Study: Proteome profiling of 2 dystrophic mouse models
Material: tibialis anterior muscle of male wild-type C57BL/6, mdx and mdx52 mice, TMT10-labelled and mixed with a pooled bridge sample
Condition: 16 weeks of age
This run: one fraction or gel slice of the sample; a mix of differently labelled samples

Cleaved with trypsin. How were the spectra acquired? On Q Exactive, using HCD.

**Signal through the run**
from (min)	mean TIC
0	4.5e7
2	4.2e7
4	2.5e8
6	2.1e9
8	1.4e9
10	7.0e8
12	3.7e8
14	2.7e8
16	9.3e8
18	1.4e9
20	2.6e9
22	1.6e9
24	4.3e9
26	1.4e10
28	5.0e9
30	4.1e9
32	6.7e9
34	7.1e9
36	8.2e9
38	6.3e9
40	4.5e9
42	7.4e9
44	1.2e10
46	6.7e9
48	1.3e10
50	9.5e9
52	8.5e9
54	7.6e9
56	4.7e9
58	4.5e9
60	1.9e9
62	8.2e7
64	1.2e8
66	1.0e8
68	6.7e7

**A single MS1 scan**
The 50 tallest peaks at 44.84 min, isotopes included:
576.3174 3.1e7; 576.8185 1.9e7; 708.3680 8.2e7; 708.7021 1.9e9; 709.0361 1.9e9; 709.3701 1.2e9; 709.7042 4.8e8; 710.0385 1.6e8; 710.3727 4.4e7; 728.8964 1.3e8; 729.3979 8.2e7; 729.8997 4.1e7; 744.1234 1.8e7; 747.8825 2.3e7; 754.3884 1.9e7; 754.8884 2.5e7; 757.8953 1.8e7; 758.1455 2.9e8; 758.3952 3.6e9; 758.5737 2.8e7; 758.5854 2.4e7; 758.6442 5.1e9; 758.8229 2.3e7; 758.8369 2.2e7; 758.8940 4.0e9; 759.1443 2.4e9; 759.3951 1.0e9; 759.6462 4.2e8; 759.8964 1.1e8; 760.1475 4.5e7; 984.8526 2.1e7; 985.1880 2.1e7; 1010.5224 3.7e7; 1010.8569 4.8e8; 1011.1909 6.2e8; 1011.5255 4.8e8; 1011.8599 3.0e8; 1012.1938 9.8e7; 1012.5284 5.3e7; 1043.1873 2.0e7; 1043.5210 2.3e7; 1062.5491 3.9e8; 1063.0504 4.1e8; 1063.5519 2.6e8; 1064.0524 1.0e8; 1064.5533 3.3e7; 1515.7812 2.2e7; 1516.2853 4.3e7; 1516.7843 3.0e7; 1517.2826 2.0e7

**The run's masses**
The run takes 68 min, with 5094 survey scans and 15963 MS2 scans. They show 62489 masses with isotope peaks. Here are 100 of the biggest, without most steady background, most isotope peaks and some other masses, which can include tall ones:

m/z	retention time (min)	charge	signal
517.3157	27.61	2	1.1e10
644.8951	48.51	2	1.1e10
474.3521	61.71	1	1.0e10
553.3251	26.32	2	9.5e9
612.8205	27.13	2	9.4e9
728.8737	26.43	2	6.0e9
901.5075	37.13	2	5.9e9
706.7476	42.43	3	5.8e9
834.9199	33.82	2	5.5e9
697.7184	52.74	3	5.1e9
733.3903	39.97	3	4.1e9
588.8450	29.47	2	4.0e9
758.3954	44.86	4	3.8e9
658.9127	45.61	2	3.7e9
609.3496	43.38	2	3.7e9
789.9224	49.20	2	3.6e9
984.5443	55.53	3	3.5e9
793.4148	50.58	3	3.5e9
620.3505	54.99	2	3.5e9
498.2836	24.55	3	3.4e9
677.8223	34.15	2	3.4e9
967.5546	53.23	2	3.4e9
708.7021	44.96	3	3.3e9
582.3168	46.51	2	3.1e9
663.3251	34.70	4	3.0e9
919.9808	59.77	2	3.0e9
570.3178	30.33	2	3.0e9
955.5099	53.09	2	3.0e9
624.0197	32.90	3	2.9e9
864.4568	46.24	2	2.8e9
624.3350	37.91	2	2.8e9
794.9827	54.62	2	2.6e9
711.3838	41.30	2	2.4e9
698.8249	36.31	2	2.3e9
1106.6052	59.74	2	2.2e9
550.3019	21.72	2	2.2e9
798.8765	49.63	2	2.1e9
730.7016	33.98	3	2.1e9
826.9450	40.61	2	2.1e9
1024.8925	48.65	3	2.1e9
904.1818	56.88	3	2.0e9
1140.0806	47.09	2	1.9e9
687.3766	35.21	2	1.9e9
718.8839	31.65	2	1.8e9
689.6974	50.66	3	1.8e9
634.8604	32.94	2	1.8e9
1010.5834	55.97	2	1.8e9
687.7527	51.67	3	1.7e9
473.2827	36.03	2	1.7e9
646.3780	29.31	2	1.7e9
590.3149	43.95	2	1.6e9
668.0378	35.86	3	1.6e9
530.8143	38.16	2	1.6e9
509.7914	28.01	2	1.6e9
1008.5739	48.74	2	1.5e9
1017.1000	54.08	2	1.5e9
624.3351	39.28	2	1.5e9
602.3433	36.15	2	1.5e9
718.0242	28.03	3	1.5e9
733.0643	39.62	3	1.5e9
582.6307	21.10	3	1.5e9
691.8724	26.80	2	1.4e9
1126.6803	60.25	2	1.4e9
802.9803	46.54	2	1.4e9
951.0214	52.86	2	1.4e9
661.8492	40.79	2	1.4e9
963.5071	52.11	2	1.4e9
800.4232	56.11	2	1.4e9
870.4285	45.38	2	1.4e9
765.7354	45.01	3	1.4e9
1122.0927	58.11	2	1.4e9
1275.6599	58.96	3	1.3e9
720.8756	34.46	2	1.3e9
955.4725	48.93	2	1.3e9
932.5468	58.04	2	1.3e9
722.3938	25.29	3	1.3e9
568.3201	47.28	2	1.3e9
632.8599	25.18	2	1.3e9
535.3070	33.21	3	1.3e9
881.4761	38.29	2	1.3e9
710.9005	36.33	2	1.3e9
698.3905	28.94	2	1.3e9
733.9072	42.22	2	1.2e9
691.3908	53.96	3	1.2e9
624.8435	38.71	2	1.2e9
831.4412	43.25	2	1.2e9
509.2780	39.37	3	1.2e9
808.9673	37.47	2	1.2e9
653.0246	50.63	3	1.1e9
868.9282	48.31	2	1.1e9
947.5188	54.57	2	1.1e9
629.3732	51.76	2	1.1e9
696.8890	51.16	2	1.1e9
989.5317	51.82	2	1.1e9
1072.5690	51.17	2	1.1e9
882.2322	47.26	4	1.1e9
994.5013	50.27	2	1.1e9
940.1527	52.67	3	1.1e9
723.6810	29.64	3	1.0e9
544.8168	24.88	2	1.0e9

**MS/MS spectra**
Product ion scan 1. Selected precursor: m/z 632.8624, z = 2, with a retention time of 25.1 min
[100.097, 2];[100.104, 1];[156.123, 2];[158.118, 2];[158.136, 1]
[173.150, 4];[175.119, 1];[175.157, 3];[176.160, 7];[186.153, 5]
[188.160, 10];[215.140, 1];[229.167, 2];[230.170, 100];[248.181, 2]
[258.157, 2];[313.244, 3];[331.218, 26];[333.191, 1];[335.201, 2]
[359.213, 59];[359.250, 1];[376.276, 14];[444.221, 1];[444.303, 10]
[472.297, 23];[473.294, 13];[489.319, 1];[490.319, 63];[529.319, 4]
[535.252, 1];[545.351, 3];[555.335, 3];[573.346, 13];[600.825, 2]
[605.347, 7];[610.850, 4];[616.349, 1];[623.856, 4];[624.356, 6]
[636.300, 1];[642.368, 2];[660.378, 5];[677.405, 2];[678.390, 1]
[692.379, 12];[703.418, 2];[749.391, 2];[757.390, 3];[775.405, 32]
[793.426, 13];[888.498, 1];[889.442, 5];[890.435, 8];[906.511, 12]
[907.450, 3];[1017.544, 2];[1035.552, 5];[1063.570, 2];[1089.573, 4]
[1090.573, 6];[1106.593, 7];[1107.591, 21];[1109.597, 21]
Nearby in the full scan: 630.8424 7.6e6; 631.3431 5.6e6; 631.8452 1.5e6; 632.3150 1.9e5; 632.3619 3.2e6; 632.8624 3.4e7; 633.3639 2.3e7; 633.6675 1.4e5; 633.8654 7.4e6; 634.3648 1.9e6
Interpretation: (+229.16)-ELTSDNK(+229.16) (prob. 0.99)
Protein: Titin (Ttn, A2ASS6)
Ions assigned: {"376.276": "y1+", "490.319": "y2+", "605.347": "y3+", "692.379": "y4+", "793.426": "y5+", "906.511": "y6+", "359.213": "b1+", "472.297": "b2+", "573.346": "b3+", "660.378": "b4+", "775.405": "b5+", "889.442": "b6+", "359.250": "y1-NH3+", "473.294": "y2-NH3+", "888.498": "y6-H2O+", "555.335": "b3-H2O+", "642.368": "b4-H2O+", "757.390": "b5-H2O+", "331.218": "a1+", "444.303": "a2+", "545.351": "a3+", "623.856": "precursor-H2O++", "215.140": "int(LT)", "230.170": "tag ion"}

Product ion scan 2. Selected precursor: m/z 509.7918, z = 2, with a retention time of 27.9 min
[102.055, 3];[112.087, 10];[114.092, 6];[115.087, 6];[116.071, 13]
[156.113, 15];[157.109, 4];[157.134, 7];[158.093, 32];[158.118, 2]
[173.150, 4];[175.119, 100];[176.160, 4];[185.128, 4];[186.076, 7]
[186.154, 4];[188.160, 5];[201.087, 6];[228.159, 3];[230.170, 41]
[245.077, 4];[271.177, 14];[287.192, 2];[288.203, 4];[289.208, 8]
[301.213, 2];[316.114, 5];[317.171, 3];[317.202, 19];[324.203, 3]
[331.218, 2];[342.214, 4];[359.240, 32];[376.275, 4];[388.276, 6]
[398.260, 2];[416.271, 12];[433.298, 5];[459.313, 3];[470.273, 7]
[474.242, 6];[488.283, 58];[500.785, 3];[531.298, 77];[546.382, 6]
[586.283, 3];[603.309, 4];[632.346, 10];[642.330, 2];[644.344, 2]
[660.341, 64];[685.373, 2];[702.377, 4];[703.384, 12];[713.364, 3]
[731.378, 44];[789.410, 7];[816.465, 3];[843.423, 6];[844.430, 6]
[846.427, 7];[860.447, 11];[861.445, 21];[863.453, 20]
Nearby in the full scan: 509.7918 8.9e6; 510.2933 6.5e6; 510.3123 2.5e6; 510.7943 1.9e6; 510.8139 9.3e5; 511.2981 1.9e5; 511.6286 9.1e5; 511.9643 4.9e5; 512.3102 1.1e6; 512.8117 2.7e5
Interpretation: (+229.16)-SVDEALR (prob. 0.99)
Protein: Peroxiredoxin-2 (Prdx2, Q61171) (or a close relative)
Ions assigned: {"175.119": "y1+", "288.203": "y2+", "359.240": "y3+", "488.283": "y4+", "603.309": "y5+", "702.377": "y6+", "317.202": "b1+", "416.271": "b2+", "531.298": "b3+", "660.341": "b4+", "731.378": "b5+", "157.109": "y1-H2O+", "158.093": "y1-NH3+", "271.177": "y2-NH3+", "342.214": "y3-NH3+", "470.273": "y4-H2O+", "586.283": "y5-NH3+", "398.260": "b2-H2O+", "642.330": "b4-H2O+", "713.364": "b5-H2O+", "289.208": "a1+", "388.276": "a2+", "632.346": "a4+", "703.384": "a5+", "500.785": "precursor-H2O++", "157.134": "int(AL-CO)", "185.128": "int(AL)", "201.087": "int(EA)", "245.077": "int(DE)", "316.114": "int(DEA)", "102.055": "immonium E", "112.087": "immonium R-NH3", "230.170": "tag ion"}

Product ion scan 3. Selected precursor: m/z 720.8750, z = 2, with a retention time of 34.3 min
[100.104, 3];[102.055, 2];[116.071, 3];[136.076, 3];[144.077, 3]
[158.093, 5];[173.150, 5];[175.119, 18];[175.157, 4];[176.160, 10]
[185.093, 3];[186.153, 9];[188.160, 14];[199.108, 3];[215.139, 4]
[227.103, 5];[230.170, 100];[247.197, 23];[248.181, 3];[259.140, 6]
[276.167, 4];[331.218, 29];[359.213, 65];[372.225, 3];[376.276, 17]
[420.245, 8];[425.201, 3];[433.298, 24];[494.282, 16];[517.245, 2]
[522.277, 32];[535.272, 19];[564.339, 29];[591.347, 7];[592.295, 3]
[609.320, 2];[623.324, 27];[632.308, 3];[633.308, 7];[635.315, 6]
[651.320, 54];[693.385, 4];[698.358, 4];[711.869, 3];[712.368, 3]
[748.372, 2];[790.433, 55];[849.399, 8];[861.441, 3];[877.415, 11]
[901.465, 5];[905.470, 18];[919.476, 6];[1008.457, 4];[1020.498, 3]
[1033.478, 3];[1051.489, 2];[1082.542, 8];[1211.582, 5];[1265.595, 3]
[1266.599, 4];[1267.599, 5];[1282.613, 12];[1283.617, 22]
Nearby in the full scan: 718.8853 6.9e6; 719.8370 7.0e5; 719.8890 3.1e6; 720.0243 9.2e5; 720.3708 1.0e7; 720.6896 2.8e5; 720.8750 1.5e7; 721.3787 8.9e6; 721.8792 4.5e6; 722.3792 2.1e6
Interpretation: (+229.16)-EYEPEMGK(+229.16) (prob. 0.99)
Protein: Sarcoplasmic/endoplasmic reticulum calcium ATPase 1 (Atp2a1, Q8R429) (or a close relative)
Ions assigned: {"376.276": "y1+", "433.298": "y2+", "564.339": "y3+", "693.385": "y4+", "790.433": "y5+", "919.476": "y6+", "1082.542": "y7+", "359.213": "b1+", "522.277": "b2+", "651.320": "b3+", "748.372": "b4+", "877.415": "b5+", "1008.457": "b6+", "901.465": "y6-H2O+", "633.308": "b3-H2O+", "331.218": "a1+", "494.282": "a2+", "623.324": "a3+", "711.869": "precursor-H2O++", "712.368": "precursor-NH3++", "199.108": "int(EP-CO)", "227.103": "int(EP)", "102.055": "immonium E", "136.076": "immonium Y", "230.170": "tag ion"}

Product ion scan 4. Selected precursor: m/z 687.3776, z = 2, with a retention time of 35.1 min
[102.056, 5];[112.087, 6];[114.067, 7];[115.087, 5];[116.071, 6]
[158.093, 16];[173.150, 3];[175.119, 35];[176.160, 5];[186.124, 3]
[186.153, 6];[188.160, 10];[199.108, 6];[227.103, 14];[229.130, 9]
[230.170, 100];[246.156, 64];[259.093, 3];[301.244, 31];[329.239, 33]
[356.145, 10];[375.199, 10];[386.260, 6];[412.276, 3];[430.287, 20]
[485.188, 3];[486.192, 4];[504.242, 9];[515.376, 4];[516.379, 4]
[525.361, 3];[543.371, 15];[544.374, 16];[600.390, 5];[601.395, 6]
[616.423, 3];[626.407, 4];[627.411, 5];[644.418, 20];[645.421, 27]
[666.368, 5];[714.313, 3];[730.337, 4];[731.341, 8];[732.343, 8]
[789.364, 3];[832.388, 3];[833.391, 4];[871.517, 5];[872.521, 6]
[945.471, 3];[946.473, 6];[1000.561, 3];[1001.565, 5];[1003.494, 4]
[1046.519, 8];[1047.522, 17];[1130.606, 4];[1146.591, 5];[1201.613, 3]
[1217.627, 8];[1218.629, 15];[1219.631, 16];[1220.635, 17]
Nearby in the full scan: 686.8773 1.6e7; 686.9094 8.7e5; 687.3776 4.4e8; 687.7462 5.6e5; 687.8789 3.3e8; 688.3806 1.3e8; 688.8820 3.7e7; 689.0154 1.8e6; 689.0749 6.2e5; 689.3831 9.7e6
Interpretation: (+229.16)-VTLTPEEEAR (prob. 0.99)
Protein: L-lactate dehydrogenase A chain (Ldha, P06151)
Ions assigned: {"175.119": "y1+", "246.156": "y2+", "375.199": "y3+", "504.242": "y4+", "730.337": "y6+", "329.239": "b1+", "430.287": "b2+", "543.371": "b3+", "644.418": "b4+", "158.093": "y1-NH3+", "229.130": "y2-NH3+", "412.276": "b2-H2O+", "525.361": "b3-H2O+", "626.407": "b4-H2O+", "301.244": "a1+", "515.376": "a3+", "616.423": "a4+", "356.145": "int(PEE)", "485.188": "int(PEEE)", "102.056": "immonium E", "112.087": "immonium R-NH3", "230.170": "tag ion"}

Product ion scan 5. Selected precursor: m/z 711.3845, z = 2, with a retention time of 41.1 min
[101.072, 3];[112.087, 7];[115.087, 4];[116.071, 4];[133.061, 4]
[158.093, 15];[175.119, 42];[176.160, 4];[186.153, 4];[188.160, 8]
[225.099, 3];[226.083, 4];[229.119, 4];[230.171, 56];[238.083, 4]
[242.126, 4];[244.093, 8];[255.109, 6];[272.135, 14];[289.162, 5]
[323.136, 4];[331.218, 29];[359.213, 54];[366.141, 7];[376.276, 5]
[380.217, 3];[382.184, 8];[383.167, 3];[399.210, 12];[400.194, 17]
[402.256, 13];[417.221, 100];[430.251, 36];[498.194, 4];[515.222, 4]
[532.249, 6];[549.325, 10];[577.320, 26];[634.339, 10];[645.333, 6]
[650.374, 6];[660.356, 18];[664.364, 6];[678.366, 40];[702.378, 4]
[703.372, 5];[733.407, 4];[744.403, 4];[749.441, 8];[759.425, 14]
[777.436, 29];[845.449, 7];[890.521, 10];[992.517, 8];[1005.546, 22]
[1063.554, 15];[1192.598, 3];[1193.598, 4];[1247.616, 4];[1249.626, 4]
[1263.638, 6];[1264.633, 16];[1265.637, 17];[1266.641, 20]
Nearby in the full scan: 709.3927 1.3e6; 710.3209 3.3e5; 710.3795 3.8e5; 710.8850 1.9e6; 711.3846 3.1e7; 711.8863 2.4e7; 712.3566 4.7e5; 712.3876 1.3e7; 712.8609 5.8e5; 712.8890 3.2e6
Interpretation: (+229.16)-EAFTVIDQNR (prob. 0.99)
Protein: Myosin regulatory light chain 11 (Myl11, P97457)
Ions assigned: {"175.119": "y1+", "289.162": "y2+", "417.221": "y3+", "532.249": "y4+", "645.333": "y5+", "744.403": "y6+", "845.449": "y7+", "992.517": "y8+", "1063.554": "y9+", "359.213": "b1+", "430.251": "b2+", "577.320": "b3+", "678.366": "b4+", "777.436": "b5+", "890.521": "b6+", "1005.546": "b7+", "158.093": "y1-NH3+", "272.135": "y2-NH3+", "399.210": "y3-H2O+", "400.194": "y3-NH3+", "515.222": "y4-NH3+", "660.356": "b4-H2O+", "759.425": "b5-H2O+", "331.218": "a1+", "402.256": "a2+", "549.325": "a3+", "650.374": "a4+", "749.441": "a5+", "702.378": "precursor-H2O++", "229.119": "int(ID)", "244.093": "int(DQ)", "101.072": "immonium Q", "112.087": "immonium R-NH3", "230.171": "tag ion"}

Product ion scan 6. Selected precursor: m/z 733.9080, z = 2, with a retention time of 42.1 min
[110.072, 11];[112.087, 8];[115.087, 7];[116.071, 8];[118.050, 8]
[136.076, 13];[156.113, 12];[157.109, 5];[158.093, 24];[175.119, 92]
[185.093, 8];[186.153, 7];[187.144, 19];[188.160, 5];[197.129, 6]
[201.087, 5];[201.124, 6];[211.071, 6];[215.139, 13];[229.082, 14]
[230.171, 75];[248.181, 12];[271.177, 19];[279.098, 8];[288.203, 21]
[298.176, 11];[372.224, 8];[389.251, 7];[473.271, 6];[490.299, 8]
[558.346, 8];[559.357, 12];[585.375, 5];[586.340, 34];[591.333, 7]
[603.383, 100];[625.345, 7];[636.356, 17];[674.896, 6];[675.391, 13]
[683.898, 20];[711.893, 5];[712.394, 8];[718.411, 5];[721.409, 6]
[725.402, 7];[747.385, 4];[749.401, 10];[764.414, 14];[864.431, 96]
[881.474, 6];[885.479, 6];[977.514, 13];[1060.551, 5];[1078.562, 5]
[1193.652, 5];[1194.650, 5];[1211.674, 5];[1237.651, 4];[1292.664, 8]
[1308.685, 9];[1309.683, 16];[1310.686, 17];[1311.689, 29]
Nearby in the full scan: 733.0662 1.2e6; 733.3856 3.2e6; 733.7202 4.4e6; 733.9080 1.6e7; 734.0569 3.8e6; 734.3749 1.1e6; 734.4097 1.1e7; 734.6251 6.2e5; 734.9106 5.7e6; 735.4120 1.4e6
Interpretation: (+229.16)-QK(+100.02)YDITTLR (prob. 0.90)
Protein: Troponin T, fast skeletal muscle (Tnnt3, Q9QZ47)
Ions assigned: {"175.119": "y1+", "288.203": "y2+", "389.251": "y3+", "490.299": "y4+", "603.383": "y5+", "718.411": "y6+", "881.474": "y7+", "586.340": "b2+", "749.401": "b3+", "864.431": "b4+", "977.514": "b5+", "1078.562": "b6+", "157.109": "y1-H2O+", "158.093": "y1-NH3+", "271.177": "y2-NH3+", "372.224": "y3-NH3+", "473.271": "y4-NH3+", "585.375": "y5-H2O+", "1060.551": "b6-H2O+", "558.346": "a2+", "721.409": "a3+", "187.144": "int(IT-CO)", "197.129": "int(IT-H2O)", "215.139": "int(IT)", "279.098": "int(YD)", "112.087": "immonium R-NH3", "136.076": "immonium Y", "230.171": "tag ion"}

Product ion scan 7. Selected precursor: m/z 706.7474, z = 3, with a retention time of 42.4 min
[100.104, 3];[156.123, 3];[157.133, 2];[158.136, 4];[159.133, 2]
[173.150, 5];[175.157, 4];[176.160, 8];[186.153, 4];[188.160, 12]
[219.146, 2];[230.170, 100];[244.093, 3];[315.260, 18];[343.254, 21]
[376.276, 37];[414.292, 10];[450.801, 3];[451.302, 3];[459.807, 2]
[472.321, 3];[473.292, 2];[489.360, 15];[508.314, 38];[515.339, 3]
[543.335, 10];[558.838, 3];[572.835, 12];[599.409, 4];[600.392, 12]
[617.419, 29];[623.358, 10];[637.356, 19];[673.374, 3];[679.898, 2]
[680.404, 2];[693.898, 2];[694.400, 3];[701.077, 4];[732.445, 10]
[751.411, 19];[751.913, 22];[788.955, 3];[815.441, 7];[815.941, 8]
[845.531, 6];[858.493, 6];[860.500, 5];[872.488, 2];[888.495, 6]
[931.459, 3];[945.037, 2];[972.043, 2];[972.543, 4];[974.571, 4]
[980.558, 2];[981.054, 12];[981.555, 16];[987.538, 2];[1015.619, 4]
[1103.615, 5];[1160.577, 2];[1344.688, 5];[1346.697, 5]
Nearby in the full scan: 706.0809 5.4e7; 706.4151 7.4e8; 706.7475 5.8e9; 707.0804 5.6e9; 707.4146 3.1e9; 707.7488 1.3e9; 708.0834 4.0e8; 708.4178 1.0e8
Interpretation: (+229.16)-IAEK(+229.16)DEEIDQLK(+229.16) (prob. 0.99)
Protein: Myosin-1 (Myh1, Q5SX40) (or a close relative)
Ions assigned: {"376.276": "y1+", "489.360": "y2+", "617.419": "y3+", "732.445": "y4+", "845.531": "y5+", "974.571": "y6+", "1103.615": "y7+", "888.495": "y11++", "343.254": "b1+", "414.292": "b2+", "543.335": "b3+", "450.801": "b4++", "1015.619": "b5+", "508.314": "b5++", "572.835": "b6++", "637.356": "b7++", "693.898": "b8++", "751.411": "b9++", "815.441": "b10++", "599.409": "y3-H2O+", "600.392": "y3-NH3+", "315.260": "a1+", "515.339": "a3+", "701.077": "precursor-NH3+++", "244.093": "int(DQ)", "473.292": "int(K(+229.16)D)", "673.374": "int(AEK(+229.16)D)", "230.170": "tag ion", "694.400": "b8++ isotope", "751.913": "b9++ isotope", "815.941": "b10++ isotope"}

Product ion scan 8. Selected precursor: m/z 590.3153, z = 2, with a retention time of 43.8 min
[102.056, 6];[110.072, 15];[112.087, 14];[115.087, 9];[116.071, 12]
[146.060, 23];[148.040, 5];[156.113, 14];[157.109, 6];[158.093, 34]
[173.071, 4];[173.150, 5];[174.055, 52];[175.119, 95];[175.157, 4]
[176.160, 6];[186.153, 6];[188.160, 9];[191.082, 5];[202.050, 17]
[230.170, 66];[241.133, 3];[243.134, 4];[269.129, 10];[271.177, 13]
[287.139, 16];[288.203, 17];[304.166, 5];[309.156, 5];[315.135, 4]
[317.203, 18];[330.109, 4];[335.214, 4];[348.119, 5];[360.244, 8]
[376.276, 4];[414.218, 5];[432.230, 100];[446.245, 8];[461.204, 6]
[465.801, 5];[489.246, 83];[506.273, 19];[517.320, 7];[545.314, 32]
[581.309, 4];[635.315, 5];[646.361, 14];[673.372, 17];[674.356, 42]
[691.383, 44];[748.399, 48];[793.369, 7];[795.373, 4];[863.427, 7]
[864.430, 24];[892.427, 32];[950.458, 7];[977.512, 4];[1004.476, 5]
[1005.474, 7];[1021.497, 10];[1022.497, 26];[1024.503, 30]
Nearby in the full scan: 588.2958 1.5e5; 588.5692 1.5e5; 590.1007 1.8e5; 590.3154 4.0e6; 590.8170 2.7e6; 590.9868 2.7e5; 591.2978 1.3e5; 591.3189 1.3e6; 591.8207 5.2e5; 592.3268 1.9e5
Interpretation: (+229.16)-SDLEW(+31.99)LR (prob. 0.90)
Protein: Nebulin (Neb, A0A571BF58)
Ions assigned: {"175.119": "y1+", "288.203": "y2+", "506.273": "y3+", "635.315": "y4+", "748.399": "y5+", "863.427": "y6+", "317.203": "b1+", "432.230": "b2+", "545.314": "b3+", "674.356": "b4+", "892.427": "b5+", "157.109": "y1-H2O+", "158.093": "y1-NH3+", "271.177": "y2-NH3+", "489.246": "y3-NH3+", "309.156": "y4-H2O++", "414.218": "b2-H2O+", "517.320": "a3+", "646.361": "a4+", "864.430": "a5+", "581.309": "precursor-H2O++", "243.134": "int(LE)", "330.109": "int(EW(+31.99)-H2O)", "348.119": "int(EW(+31.99))", "461.204": "int(LEW(+31.99))", "102.056": "immonium E", "112.087": "immonium R-NH3", "230.170": "tag ion"}

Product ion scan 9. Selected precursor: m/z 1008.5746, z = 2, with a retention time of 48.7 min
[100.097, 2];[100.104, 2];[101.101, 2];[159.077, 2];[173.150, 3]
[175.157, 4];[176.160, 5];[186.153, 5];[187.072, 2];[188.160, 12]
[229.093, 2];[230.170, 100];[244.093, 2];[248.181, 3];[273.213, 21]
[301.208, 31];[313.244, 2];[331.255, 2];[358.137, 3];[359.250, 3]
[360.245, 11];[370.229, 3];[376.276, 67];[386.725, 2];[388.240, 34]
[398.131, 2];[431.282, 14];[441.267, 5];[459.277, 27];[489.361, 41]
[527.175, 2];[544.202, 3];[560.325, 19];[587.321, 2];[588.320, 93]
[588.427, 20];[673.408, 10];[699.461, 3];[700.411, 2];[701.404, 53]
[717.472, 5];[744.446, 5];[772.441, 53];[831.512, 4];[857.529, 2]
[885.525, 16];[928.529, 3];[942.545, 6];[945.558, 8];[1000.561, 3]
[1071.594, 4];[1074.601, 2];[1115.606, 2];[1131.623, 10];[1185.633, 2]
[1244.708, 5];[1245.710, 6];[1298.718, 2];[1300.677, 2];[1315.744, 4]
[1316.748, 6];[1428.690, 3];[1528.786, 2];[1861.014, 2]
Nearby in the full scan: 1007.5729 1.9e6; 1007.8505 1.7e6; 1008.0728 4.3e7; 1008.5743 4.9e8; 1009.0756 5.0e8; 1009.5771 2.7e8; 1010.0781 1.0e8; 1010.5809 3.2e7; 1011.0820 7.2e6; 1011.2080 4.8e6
Interpretation: (+229.16)-ASAELALGENNEVLK(+229.16) (prob. 0.99)
Protein: Aspartate aminotransferase, mitochondrial (Got2, P05202)
Ions assigned: {"376.276": "y1+", "489.361": "y2+", "588.427": "y3+", "717.472": "y4+", "831.512": "y5+", "945.558": "y6+", "1074.601": "y7+", "1131.623": "y8+", "1244.708": "y9+", "1315.744": "y10+", "301.208": "b1+", "388.240": "b2+", "459.277": "b3+", "588.320": "b4+", "701.404": "b5+", "772.441": "b6+", "885.525": "b7+", "942.545": "b8+", "1071.594": "b9+", "1185.633": "b10+", "359.250": "y1-NH3+", "699.461": "y4-H2O+", "928.529": "y6-NH3+", "1298.718": "y10-NH3+", "370.229": "b2-H2O+", "441.267": "b3-H2O+", "273.213": "a1+", "360.245": "a2+", "431.282": "a3+", "560.325": "a4+", "673.408": "a5+", "744.446": "a6+", "857.529": "a7+", "159.077": "int(SA)", "187.072": "int(GE)", "229.093": "int(NN)", "244.093": "int(EN)", "358.137": "int(ENN)", "230.170": "tag ion", "1245.710": "y9+ isotope", "1316.748": "y10+ isotope"}

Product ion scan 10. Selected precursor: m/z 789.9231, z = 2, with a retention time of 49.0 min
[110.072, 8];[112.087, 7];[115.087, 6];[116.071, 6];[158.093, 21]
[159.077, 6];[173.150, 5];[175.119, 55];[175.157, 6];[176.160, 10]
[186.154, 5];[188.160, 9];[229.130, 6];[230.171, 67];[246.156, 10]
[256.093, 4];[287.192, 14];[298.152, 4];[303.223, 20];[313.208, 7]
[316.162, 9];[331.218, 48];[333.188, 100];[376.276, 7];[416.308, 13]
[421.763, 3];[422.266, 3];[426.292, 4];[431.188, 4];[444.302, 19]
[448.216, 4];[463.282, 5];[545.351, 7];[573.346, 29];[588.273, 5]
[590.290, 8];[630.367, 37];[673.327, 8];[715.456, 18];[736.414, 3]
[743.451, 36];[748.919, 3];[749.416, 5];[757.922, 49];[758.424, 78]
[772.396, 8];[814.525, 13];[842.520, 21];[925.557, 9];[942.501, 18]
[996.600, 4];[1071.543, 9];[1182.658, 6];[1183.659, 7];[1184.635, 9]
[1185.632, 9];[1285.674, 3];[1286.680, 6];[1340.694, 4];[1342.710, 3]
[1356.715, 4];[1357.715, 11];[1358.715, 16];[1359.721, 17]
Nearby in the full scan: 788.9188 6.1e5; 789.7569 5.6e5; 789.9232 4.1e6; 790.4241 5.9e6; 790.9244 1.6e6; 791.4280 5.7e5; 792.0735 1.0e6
Interpretation: (+229.16)-TIEGIVM(+15.99)AADSAR (prob. 0.99)
Protein: Sarcalumenin (Srl, Q7TQ48)
Ions assigned: {"175.119": "y1+", "246.156": "y2+", "333.188": "y3+", "448.216": "y4+", "590.290": "y6+", "331.218": "b1+", "444.302": "b2+", "573.346": "b3+", "630.367": "b4+", "743.451": "b5+", "842.520": "b6+", "158.093": "y1-NH3+", "229.130": "y2-NH3+", "316.162": "y3-NH3+", "431.188": "y4-NH3+", "673.327": "y7-CH4SO+", "772.396": "y8-CH4SO+", "942.501": "y10-CH4SO+", "1071.543": "y11-CH4SO+", "1184.635": "y12-CH4SO+", "426.292": "b2-H2O+", "925.557": "b7-CH4SO+", "996.600": "b8-CH4SO+", "1182.658": "b10-CH4SO+", "303.223": "a1+", "416.308": "a2+", "545.351": "a3+", "715.456": "a5+", "814.525": "a6+", "757.922": "precursor-CH4SO++", "159.077": "int(SA)", "112.087": "immonium R-NH3", "230.171": "tag ion", "758.424": "precursor-CH4SO++ isotope", "1183.659": "b10-CH4SO+ isotope", "1185.632": "y12-CH4SO+ isotope"}

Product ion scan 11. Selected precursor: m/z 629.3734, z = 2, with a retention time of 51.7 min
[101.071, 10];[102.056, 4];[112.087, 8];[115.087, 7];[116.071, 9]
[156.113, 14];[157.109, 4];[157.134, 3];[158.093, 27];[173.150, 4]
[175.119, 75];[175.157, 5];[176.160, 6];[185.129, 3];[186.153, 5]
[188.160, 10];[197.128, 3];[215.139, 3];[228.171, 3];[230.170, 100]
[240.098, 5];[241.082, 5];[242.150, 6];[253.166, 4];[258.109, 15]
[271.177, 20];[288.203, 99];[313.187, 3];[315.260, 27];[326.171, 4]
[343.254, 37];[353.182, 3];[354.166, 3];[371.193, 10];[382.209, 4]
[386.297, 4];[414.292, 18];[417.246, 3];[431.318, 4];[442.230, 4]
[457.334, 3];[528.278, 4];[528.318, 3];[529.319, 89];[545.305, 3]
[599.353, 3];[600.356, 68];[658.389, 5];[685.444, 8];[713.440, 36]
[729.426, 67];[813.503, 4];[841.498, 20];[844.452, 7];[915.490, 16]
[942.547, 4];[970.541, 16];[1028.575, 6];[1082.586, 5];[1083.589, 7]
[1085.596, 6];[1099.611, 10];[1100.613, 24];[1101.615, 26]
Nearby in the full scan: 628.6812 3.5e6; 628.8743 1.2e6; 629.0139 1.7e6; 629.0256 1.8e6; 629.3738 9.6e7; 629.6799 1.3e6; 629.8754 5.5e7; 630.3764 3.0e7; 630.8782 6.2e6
Interpretation: (+229.16)-LADALQELR (prob. 0.99)
Protein: Prelamin-A/C (Lmna, P48678)
Ions assigned: {"175.119": "y1+", "288.203": "y2+", "417.246": "y3+", "545.305": "y4+", "658.389": "y5+", "729.426": "y6+", "844.452": "y7+", "915.490": "y8+", "343.254": "b1+", "414.292": "b2+", "529.319": "b3+", "600.356": "b4+", "713.440": "b5+", "841.498": "b6+", "970.541": "b7+", "157.109": "y1-H2O+", "158.093": "y1-NH3+", "271.177": "y2-NH3+", "528.278": "y4-NH3+", "315.260": "a1+", "386.297": "a2+", "685.444": "a5+", "813.503": "a6+", "942.547": "a7+", "157.134": "int(AL-CO)", "185.129": "int(AL)", "240.098": "int(QE-H2O)", "242.150": "int(LQ)", "258.109": "int(QE)", "313.187": "int(ALQ)", "353.182": "int(LQE-H2O)", "371.193": "int(LQE)", "442.230": "int(ALQE)", "101.071": "immonium Q", "102.056": "immonium E", "112.087": "immonium R-NH3", "230.170": "tag ion"}

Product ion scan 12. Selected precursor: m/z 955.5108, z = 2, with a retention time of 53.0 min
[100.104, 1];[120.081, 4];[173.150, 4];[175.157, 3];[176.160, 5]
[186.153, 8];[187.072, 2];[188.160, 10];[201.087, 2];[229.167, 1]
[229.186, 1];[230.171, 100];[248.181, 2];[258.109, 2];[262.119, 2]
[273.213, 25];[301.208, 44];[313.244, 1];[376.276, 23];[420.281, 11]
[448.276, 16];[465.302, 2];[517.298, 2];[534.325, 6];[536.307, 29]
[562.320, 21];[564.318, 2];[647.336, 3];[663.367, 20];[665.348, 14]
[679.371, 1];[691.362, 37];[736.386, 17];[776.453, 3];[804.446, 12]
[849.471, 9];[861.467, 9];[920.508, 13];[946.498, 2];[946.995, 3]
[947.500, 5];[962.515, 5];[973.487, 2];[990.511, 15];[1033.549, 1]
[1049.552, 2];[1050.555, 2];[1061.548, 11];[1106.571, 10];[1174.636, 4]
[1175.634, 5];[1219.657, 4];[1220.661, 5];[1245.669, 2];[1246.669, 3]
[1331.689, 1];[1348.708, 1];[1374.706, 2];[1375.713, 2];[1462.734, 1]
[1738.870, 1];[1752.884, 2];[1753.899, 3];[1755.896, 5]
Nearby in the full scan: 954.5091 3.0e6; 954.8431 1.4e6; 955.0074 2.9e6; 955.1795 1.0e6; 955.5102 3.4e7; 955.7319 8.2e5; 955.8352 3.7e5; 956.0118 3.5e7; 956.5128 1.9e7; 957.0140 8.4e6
Interpretation: (+229.16)-AFNELGEALAEC(+57.02)K(+229.16) (prob. 0.99)
Protein: Myosin-binding protein C, fast-type (Mybpc2, Q5XKE0)
Ions assigned: {"376.276": "y1+", "536.307": "y2+", "665.348": "y3+", "736.386": "y4+", "849.471": "y5+", "920.508": "y6+", "1049.552": "y7+", "1106.571": "y8+", "1219.657": "y9+", "1348.708": "y10+", "1462.734": "y11+", "301.208": "b1+", "448.276": "b2+", "562.320": "b3+", "691.362": "b4+", "804.446": "b5+", "861.467": "b6+", "990.511": "b7+", "1061.548": "b8+", "1174.636": "b9+", "1245.669": "b10+", "1374.706": "b11+", "647.336": "y3-H2O+", "973.487": "b7-NH3+", "273.213": "a1+", "420.281": "a2+", "534.325": "a3+", "663.367": "a4+", "776.453": "a5+", "962.515": "a7+", "1033.549": "a8+", "946.498": "precursor-H2O++", "946.995": "precursor-NH3++", "187.072": "int(GE)", "201.087": "int(EA)", "258.109": "int(GEA)", "262.119": "int(FN)", "120.081": "immonium F", "230.171": "tag ion", "947.500": "precursor-NH3++ isotope", "1050.555": "y7+ isotope", "1175.634": "b9+ isotope", "1220.661": "y9+ isotope", "1246.669": "b10+ isotope", "1375.713": "b11+ isotope"}

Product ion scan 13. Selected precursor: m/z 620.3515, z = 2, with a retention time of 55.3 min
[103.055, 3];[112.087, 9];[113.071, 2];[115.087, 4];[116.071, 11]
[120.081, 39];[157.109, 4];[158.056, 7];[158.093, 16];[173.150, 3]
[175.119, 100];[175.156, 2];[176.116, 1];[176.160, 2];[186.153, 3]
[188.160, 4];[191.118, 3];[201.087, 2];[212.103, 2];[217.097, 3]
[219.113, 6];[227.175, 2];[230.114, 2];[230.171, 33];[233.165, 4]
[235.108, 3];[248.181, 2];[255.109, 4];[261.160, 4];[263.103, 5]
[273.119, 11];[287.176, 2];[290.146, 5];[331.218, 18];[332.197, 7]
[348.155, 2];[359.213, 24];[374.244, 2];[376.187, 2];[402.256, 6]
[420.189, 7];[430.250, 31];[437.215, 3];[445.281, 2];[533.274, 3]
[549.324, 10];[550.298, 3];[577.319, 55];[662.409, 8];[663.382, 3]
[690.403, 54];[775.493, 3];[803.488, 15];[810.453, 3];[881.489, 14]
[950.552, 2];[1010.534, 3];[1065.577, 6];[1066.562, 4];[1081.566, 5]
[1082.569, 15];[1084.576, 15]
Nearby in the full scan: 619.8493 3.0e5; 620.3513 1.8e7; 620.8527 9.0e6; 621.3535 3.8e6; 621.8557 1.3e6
Interpretation: (+229.16)-EAFLLFDR (prob. 0.99)
Protein: Myosin light chain 1/3, skeletal muscle isoform (Myl1, P05977) (or a close relative)
Ions assigned: {"175.119": "y1+", "290.146": "y2+", "437.215": "y3+", "550.298": "y4+", "663.382": "y5+", "332.197": "y5++", "810.453": "y6+", "881.489": "y7+", "359.213": "b1+", "430.250": "b2+", "577.319": "b3+", "690.403": "b4+", "803.488": "b5+", "950.552": "b6+", "1065.577": "b7+", "157.109": "y1-H2O+", "158.093": "y1-NH3+", "273.119": "y2-NH3+", "420.189": "y3-NH3+", "533.274": "y4-NH3+", "331.218": "a1+", "402.256": "a2+", "549.324": "a3+", "662.409": "a4+", "775.493": "a5+", "191.118": "int(AF-CO)", "219.113": "int(AF)", "227.175": "int(LL)", "233.165": "int(FL-CO)", "235.108": "int(FD-CO)", "261.160": "int(FL)", "263.103": "int(FD)", "374.244": "int(FLL)", "376.187": "int(LFD)", "445.281": "int(AFLL)", "112.087": "immonium R-NH3", "120.081": "immonium F", "230.171": "tag ion"}

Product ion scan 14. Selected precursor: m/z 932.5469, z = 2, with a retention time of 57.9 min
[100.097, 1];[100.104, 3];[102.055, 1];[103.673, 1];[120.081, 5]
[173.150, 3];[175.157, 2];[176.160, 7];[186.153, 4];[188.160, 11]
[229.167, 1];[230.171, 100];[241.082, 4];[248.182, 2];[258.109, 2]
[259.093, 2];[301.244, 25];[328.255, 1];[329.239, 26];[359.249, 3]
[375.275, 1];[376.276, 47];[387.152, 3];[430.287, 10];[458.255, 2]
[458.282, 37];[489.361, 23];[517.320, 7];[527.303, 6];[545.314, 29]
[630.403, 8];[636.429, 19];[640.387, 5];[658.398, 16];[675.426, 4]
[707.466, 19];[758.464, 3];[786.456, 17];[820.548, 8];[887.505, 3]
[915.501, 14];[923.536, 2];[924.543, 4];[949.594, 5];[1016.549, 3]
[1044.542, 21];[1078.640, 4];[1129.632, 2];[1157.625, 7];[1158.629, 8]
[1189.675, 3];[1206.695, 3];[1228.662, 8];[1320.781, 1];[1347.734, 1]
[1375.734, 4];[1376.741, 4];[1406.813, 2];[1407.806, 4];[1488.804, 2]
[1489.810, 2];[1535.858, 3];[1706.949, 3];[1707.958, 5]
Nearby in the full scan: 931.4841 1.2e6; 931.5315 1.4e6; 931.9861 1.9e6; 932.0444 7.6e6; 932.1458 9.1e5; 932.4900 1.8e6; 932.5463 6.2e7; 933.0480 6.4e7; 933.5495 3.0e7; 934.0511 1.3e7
Interpretation: (+229.16)-VESLQEEIAFLK(+229.16) (prob. 0.99)
Protein: Vimentin (Vim, P20152)
Ions assigned: {"376.276": "y1+", "489.361": "y2+", "636.429": "y3+", "707.466": "y4+", "820.548": "y5+", "949.594": "y6+", "1078.640": "y7+", "1206.695": "y8+", "1406.813": "y10+", "1535.858": "y11+", "329.239": "b1+", "458.282": "b2+", "545.314": "b3+", "658.398": "b4+", "786.456": "b5+", "915.501": "b6+", "1044.542": "b7+", "1157.625": "b8+", "1228.662": "b9+", "1375.734": "b10+", "1488.804": "b11+", "359.249": "y1-NH3+", "1189.675": "y8-NH3+", "527.303": "b3-H2O+", "640.387": "b4-H2O+", "301.244": "a1+", "430.287": "a2+", "517.320": "a3+", "630.403": "a4+", "758.464": "a5+", "887.505": "a6+", "1016.549": "a7+", "1129.632": "a8+", "1347.734": "a10+", "923.536": "precursor-H2O++", "241.082": "int(EE-H2O)", "258.109": "int(QE)", "259.093": "int(EE)", "387.152": "int(QEE)", "102.055": "immonium E", "120.081": "immonium F", "230.171": "tag ion", "1158.629": "b8+ isotope", "1376.741": "b10+ isotope", "1407.806": "y10+ isotope", "1489.810": "b11+ isotope"}

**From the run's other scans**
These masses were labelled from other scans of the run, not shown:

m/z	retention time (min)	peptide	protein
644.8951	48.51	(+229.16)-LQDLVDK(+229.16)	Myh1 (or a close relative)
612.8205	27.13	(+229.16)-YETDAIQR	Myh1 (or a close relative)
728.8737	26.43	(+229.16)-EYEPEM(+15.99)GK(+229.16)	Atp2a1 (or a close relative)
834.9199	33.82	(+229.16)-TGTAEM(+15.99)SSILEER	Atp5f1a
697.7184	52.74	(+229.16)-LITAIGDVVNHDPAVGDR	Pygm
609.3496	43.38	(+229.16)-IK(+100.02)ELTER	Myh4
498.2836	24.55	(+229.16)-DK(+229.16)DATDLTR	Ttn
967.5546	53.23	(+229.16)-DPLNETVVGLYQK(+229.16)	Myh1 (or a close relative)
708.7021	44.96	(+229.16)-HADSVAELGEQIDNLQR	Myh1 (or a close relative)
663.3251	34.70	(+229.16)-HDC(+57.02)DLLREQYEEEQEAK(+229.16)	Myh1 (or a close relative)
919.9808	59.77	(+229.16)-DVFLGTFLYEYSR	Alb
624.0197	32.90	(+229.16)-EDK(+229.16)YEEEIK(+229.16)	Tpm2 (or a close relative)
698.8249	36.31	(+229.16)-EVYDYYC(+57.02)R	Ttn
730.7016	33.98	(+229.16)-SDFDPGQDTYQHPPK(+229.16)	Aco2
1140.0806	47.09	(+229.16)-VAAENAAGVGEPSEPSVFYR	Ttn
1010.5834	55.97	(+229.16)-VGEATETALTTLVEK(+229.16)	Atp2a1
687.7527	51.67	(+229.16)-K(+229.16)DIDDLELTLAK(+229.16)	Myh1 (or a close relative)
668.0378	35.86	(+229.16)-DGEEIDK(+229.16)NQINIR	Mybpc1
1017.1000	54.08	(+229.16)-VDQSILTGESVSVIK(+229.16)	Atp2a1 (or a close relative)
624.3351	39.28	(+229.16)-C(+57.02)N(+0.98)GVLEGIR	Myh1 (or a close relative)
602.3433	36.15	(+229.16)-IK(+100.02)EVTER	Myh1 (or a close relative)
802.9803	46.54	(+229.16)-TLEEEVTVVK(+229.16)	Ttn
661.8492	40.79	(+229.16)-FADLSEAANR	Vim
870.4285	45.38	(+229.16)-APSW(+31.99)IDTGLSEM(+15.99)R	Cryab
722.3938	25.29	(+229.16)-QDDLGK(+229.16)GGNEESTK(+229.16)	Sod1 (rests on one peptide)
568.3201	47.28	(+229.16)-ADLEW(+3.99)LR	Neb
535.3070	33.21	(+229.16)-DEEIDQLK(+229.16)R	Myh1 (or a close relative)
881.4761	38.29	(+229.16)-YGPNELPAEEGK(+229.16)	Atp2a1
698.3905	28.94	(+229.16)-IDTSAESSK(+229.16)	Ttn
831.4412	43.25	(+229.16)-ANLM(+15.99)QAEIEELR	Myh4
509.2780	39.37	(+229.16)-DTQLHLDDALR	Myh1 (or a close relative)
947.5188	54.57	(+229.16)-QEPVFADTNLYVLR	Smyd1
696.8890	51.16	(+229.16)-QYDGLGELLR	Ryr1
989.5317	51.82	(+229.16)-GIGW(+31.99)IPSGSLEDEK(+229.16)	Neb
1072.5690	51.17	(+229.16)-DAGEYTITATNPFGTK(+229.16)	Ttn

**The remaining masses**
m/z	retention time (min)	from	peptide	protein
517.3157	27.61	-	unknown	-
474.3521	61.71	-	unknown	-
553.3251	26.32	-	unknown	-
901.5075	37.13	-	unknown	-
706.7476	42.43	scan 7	(+229.16)-IAEK(+229.16)DEEIDQLK(+229.16)	Myh1 (or a close relative)
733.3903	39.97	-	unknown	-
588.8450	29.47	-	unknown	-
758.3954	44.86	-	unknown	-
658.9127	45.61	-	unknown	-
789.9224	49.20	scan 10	(+229.16)-TIEGIVM(+15.99)AADSAR	Srl
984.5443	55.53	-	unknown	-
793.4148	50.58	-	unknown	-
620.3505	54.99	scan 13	(+229.16)-EAFLLFDR	Myl1 (or a close relative)
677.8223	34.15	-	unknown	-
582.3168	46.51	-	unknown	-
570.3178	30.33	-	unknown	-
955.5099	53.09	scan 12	(+229.16)-AFNELGEALAEC(+57.02)K(+229.16)	Mybpc2
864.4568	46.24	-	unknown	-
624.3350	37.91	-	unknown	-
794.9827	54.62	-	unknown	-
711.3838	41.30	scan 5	(+229.16)-EAFTVIDQNR	Myl11
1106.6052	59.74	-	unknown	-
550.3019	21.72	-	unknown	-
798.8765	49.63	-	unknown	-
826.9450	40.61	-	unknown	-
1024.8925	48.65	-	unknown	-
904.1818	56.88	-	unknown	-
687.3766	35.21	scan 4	(+229.16)-VTLTPEEEAR	Ldha
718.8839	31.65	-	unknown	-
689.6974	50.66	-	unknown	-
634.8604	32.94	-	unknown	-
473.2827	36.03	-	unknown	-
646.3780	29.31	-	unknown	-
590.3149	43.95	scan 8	(+229.16)-SDLEW(+31.99)LR	Neb
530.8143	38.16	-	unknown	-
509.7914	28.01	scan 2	(+229.16)-SVDEALR	Prdx2 (or a close relative)
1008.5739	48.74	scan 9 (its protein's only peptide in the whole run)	(+229.16)-ASAELALGENNEVLK(+229.16)	Got2 (rests on one peptide)
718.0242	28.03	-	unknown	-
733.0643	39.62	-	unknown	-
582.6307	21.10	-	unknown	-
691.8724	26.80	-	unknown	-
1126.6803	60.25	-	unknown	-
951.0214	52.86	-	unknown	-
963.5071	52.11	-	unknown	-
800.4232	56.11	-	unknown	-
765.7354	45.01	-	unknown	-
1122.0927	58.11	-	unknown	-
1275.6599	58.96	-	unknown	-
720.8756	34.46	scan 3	(+229.16)-EYEPEMGK(+229.16)	Atp2a1 (or a close relative)
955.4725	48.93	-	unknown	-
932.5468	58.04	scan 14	(+229.16)-VESLQEEIAFLK(+229.16)	Vim
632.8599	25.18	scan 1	(+229.16)-ELTSDNK(+229.16)	Ttn
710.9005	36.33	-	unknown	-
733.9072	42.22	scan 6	(+229.16)-QK(+100.02)YDITTLR	Tnnt3
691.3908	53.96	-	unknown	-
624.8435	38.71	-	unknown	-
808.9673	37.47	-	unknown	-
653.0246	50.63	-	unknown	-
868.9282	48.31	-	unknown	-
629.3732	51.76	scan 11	(+229.16)-LADALQELR	Lmna
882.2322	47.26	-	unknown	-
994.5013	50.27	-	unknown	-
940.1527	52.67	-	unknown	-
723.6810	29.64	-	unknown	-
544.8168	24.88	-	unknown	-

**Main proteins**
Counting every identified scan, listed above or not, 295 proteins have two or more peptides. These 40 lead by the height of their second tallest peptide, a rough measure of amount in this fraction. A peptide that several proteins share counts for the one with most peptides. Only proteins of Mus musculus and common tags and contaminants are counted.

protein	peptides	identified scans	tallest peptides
Myosin-1 (Myh1, Q5SX40)	91	208	1.1e10 9.4e9 5.8e9
Titin (Ttn, A2ASS6)	217	264	3.4e9 2.3e9 1.9e9
Sarcoplasmic/endoplasmic reticulum calcium ATPase 1 (Atp2a1, Q8R429)	15	32	6.0e9 1.8e9 1.5e9
Myosin-4 (Myh4, Q5SX39)	34	65	3.7e9 1.6e9 1.2e9
Nebulin (Neb, A0A571BF58)	55	71	1.6e9 1.3e9 1.1e9
Vimentin (Vim, P20152)	3	4	1.4e9 1.3e9 2.7e6
Aconitate hydratase, mitochondrial (Aco2, Q99KI0)	8	16	2.1e9 8.4e8 2.1e8
Myosin regulatory light chain 11 (Myl11, P97457)	16	27	2.4e9 6.5e8 6.1e8
Tropomyosin beta chain (Tpm2, P58774)	21	34	2.9e9 5.0e8 3.2e8
Collagen alpha-3(VI) chain (Col6a3, E9PWQ3)	8	9	8.3e8 4.7e8 2.8e8
Collagen alpha-2(VI) chain (Col6a2, Q02788)	3	6	3.8e8 3.3e8 9.7e6
Tropomyosin alpha-1 chain (Tpm1, P58771)	14	25	3.3e9 3.0e8 2.2e8
Plectin (Plec, Q9QXS1)	34	39	7.0e8 2.9e8 1.9e8
Obscurin (Obscn, A2AAJ9)	10	12	5.0e8 2.9e8 1.4e8
Myosin light chain 1/3, skeletal muscle isoform (Myl1, P05977)	11	15	3.5e9 2.8e8 3.9e7
Actin, alpha skeletal muscle (Acta1, P68134)	12	15	5.8e8 2.7e8 2.5e8
Ryanodine receptor 1 (Ryr1, E9PZQ0)	10	13	1.1e9 2.6e8 1.9e8
Glycogen phosphorylase, muscle form (Pygm, Q9WUB3)	20	32	5.1e9 2.5e8 1.4e8
Filamin-C (Flnc, Q8VHX6)	6	7	1.2e9 2.4e8 8.1e7
Creatine kinase M-type (Ckm, P07310)	10	17	5.4e8 2.0e8 1.8e8
ADP/ATP translocase 1 (Slc25a4, P48962)	2	7	8.0e9 1.8e8
Myomesin-1 (Myom1, Q62234)	8	11	2.7e8 1.7e8 2.2e7
NADH-cytochrome b5 reductase 3 (Cyb5r3, Q9DCN2)	2	3	1.9e8 1.7e8
Calsequestrin-1 (Casq1, O09165)	3	3	2.5e8 1.4e8 1.8e7
Cytochrome c oxidase subunit 6B1 (Cox6b1, P56391)	2	11	4.6e8 1.3e8
Desmin (Des, P31001)	7	9	3.4e8 1.3e8 6.2e7
Beta-enolase (Eno3, P21550)	13	14	1.8e8 1.2e8 1.1e8
Laminin subunit alpha-2 (Lama2, Q60675)	7	7	2.1e8 9.5e7 5.4e7
Peroxiredoxin-2 (Prdx2, Q61171)	3	6	1.6e9 9.4e7 2.1e7
MICOS complex subunit Mic19 (Chchd3, Q9CRB9)	3	3	1.3e8 9.3e7 9.0e6
Short-chain specific acyl-CoA dehydrogenase, mitochondrial (Acads, Q07417)	2	4	3.3e8 8.8e7
Alpha-actinin-3 (Actn3, O88990)	14	16	1.2e8 8.6e7 4.7e7
Myosin-binding protein C, fast-type (Mybpc2, Q5XKE0)	11	14	3.0e9 8.5e7 1.5e7
ATP synthase peripheral stalk subunit F6, mitochondrial (Atp5pf, P97450)	4	4	9.2e7 8.2e7 3.5e7
Troponin I, fast skeletal muscle (Tnni2, P13412)	4	7	8.8e7 8.1e7 1.2e7
Acidic leucine-rich nuclear phosphoprotein 32 family member B (Anp32b, Q9EST5)	3	3	9.1e7 7.9e7 3.3e7
ATP synthase F(1) complex catalytic subunit beta, mitochondrial (Atp5f1b, P56480)	6	16	6.6e9 7.8e7 4.8e7
Aldo-keto reductase family 1 member A1 (Akr1a1, Q9JII6)	2	2	8.2e7 7.8e7
Parvalbumin alpha (Pvalb, P32848)	4	7	1.2e8 7.7e7 3.8e7
Myomesin-3 (Myom3, A2ABU4)	2	3	1.3e8 6.6e7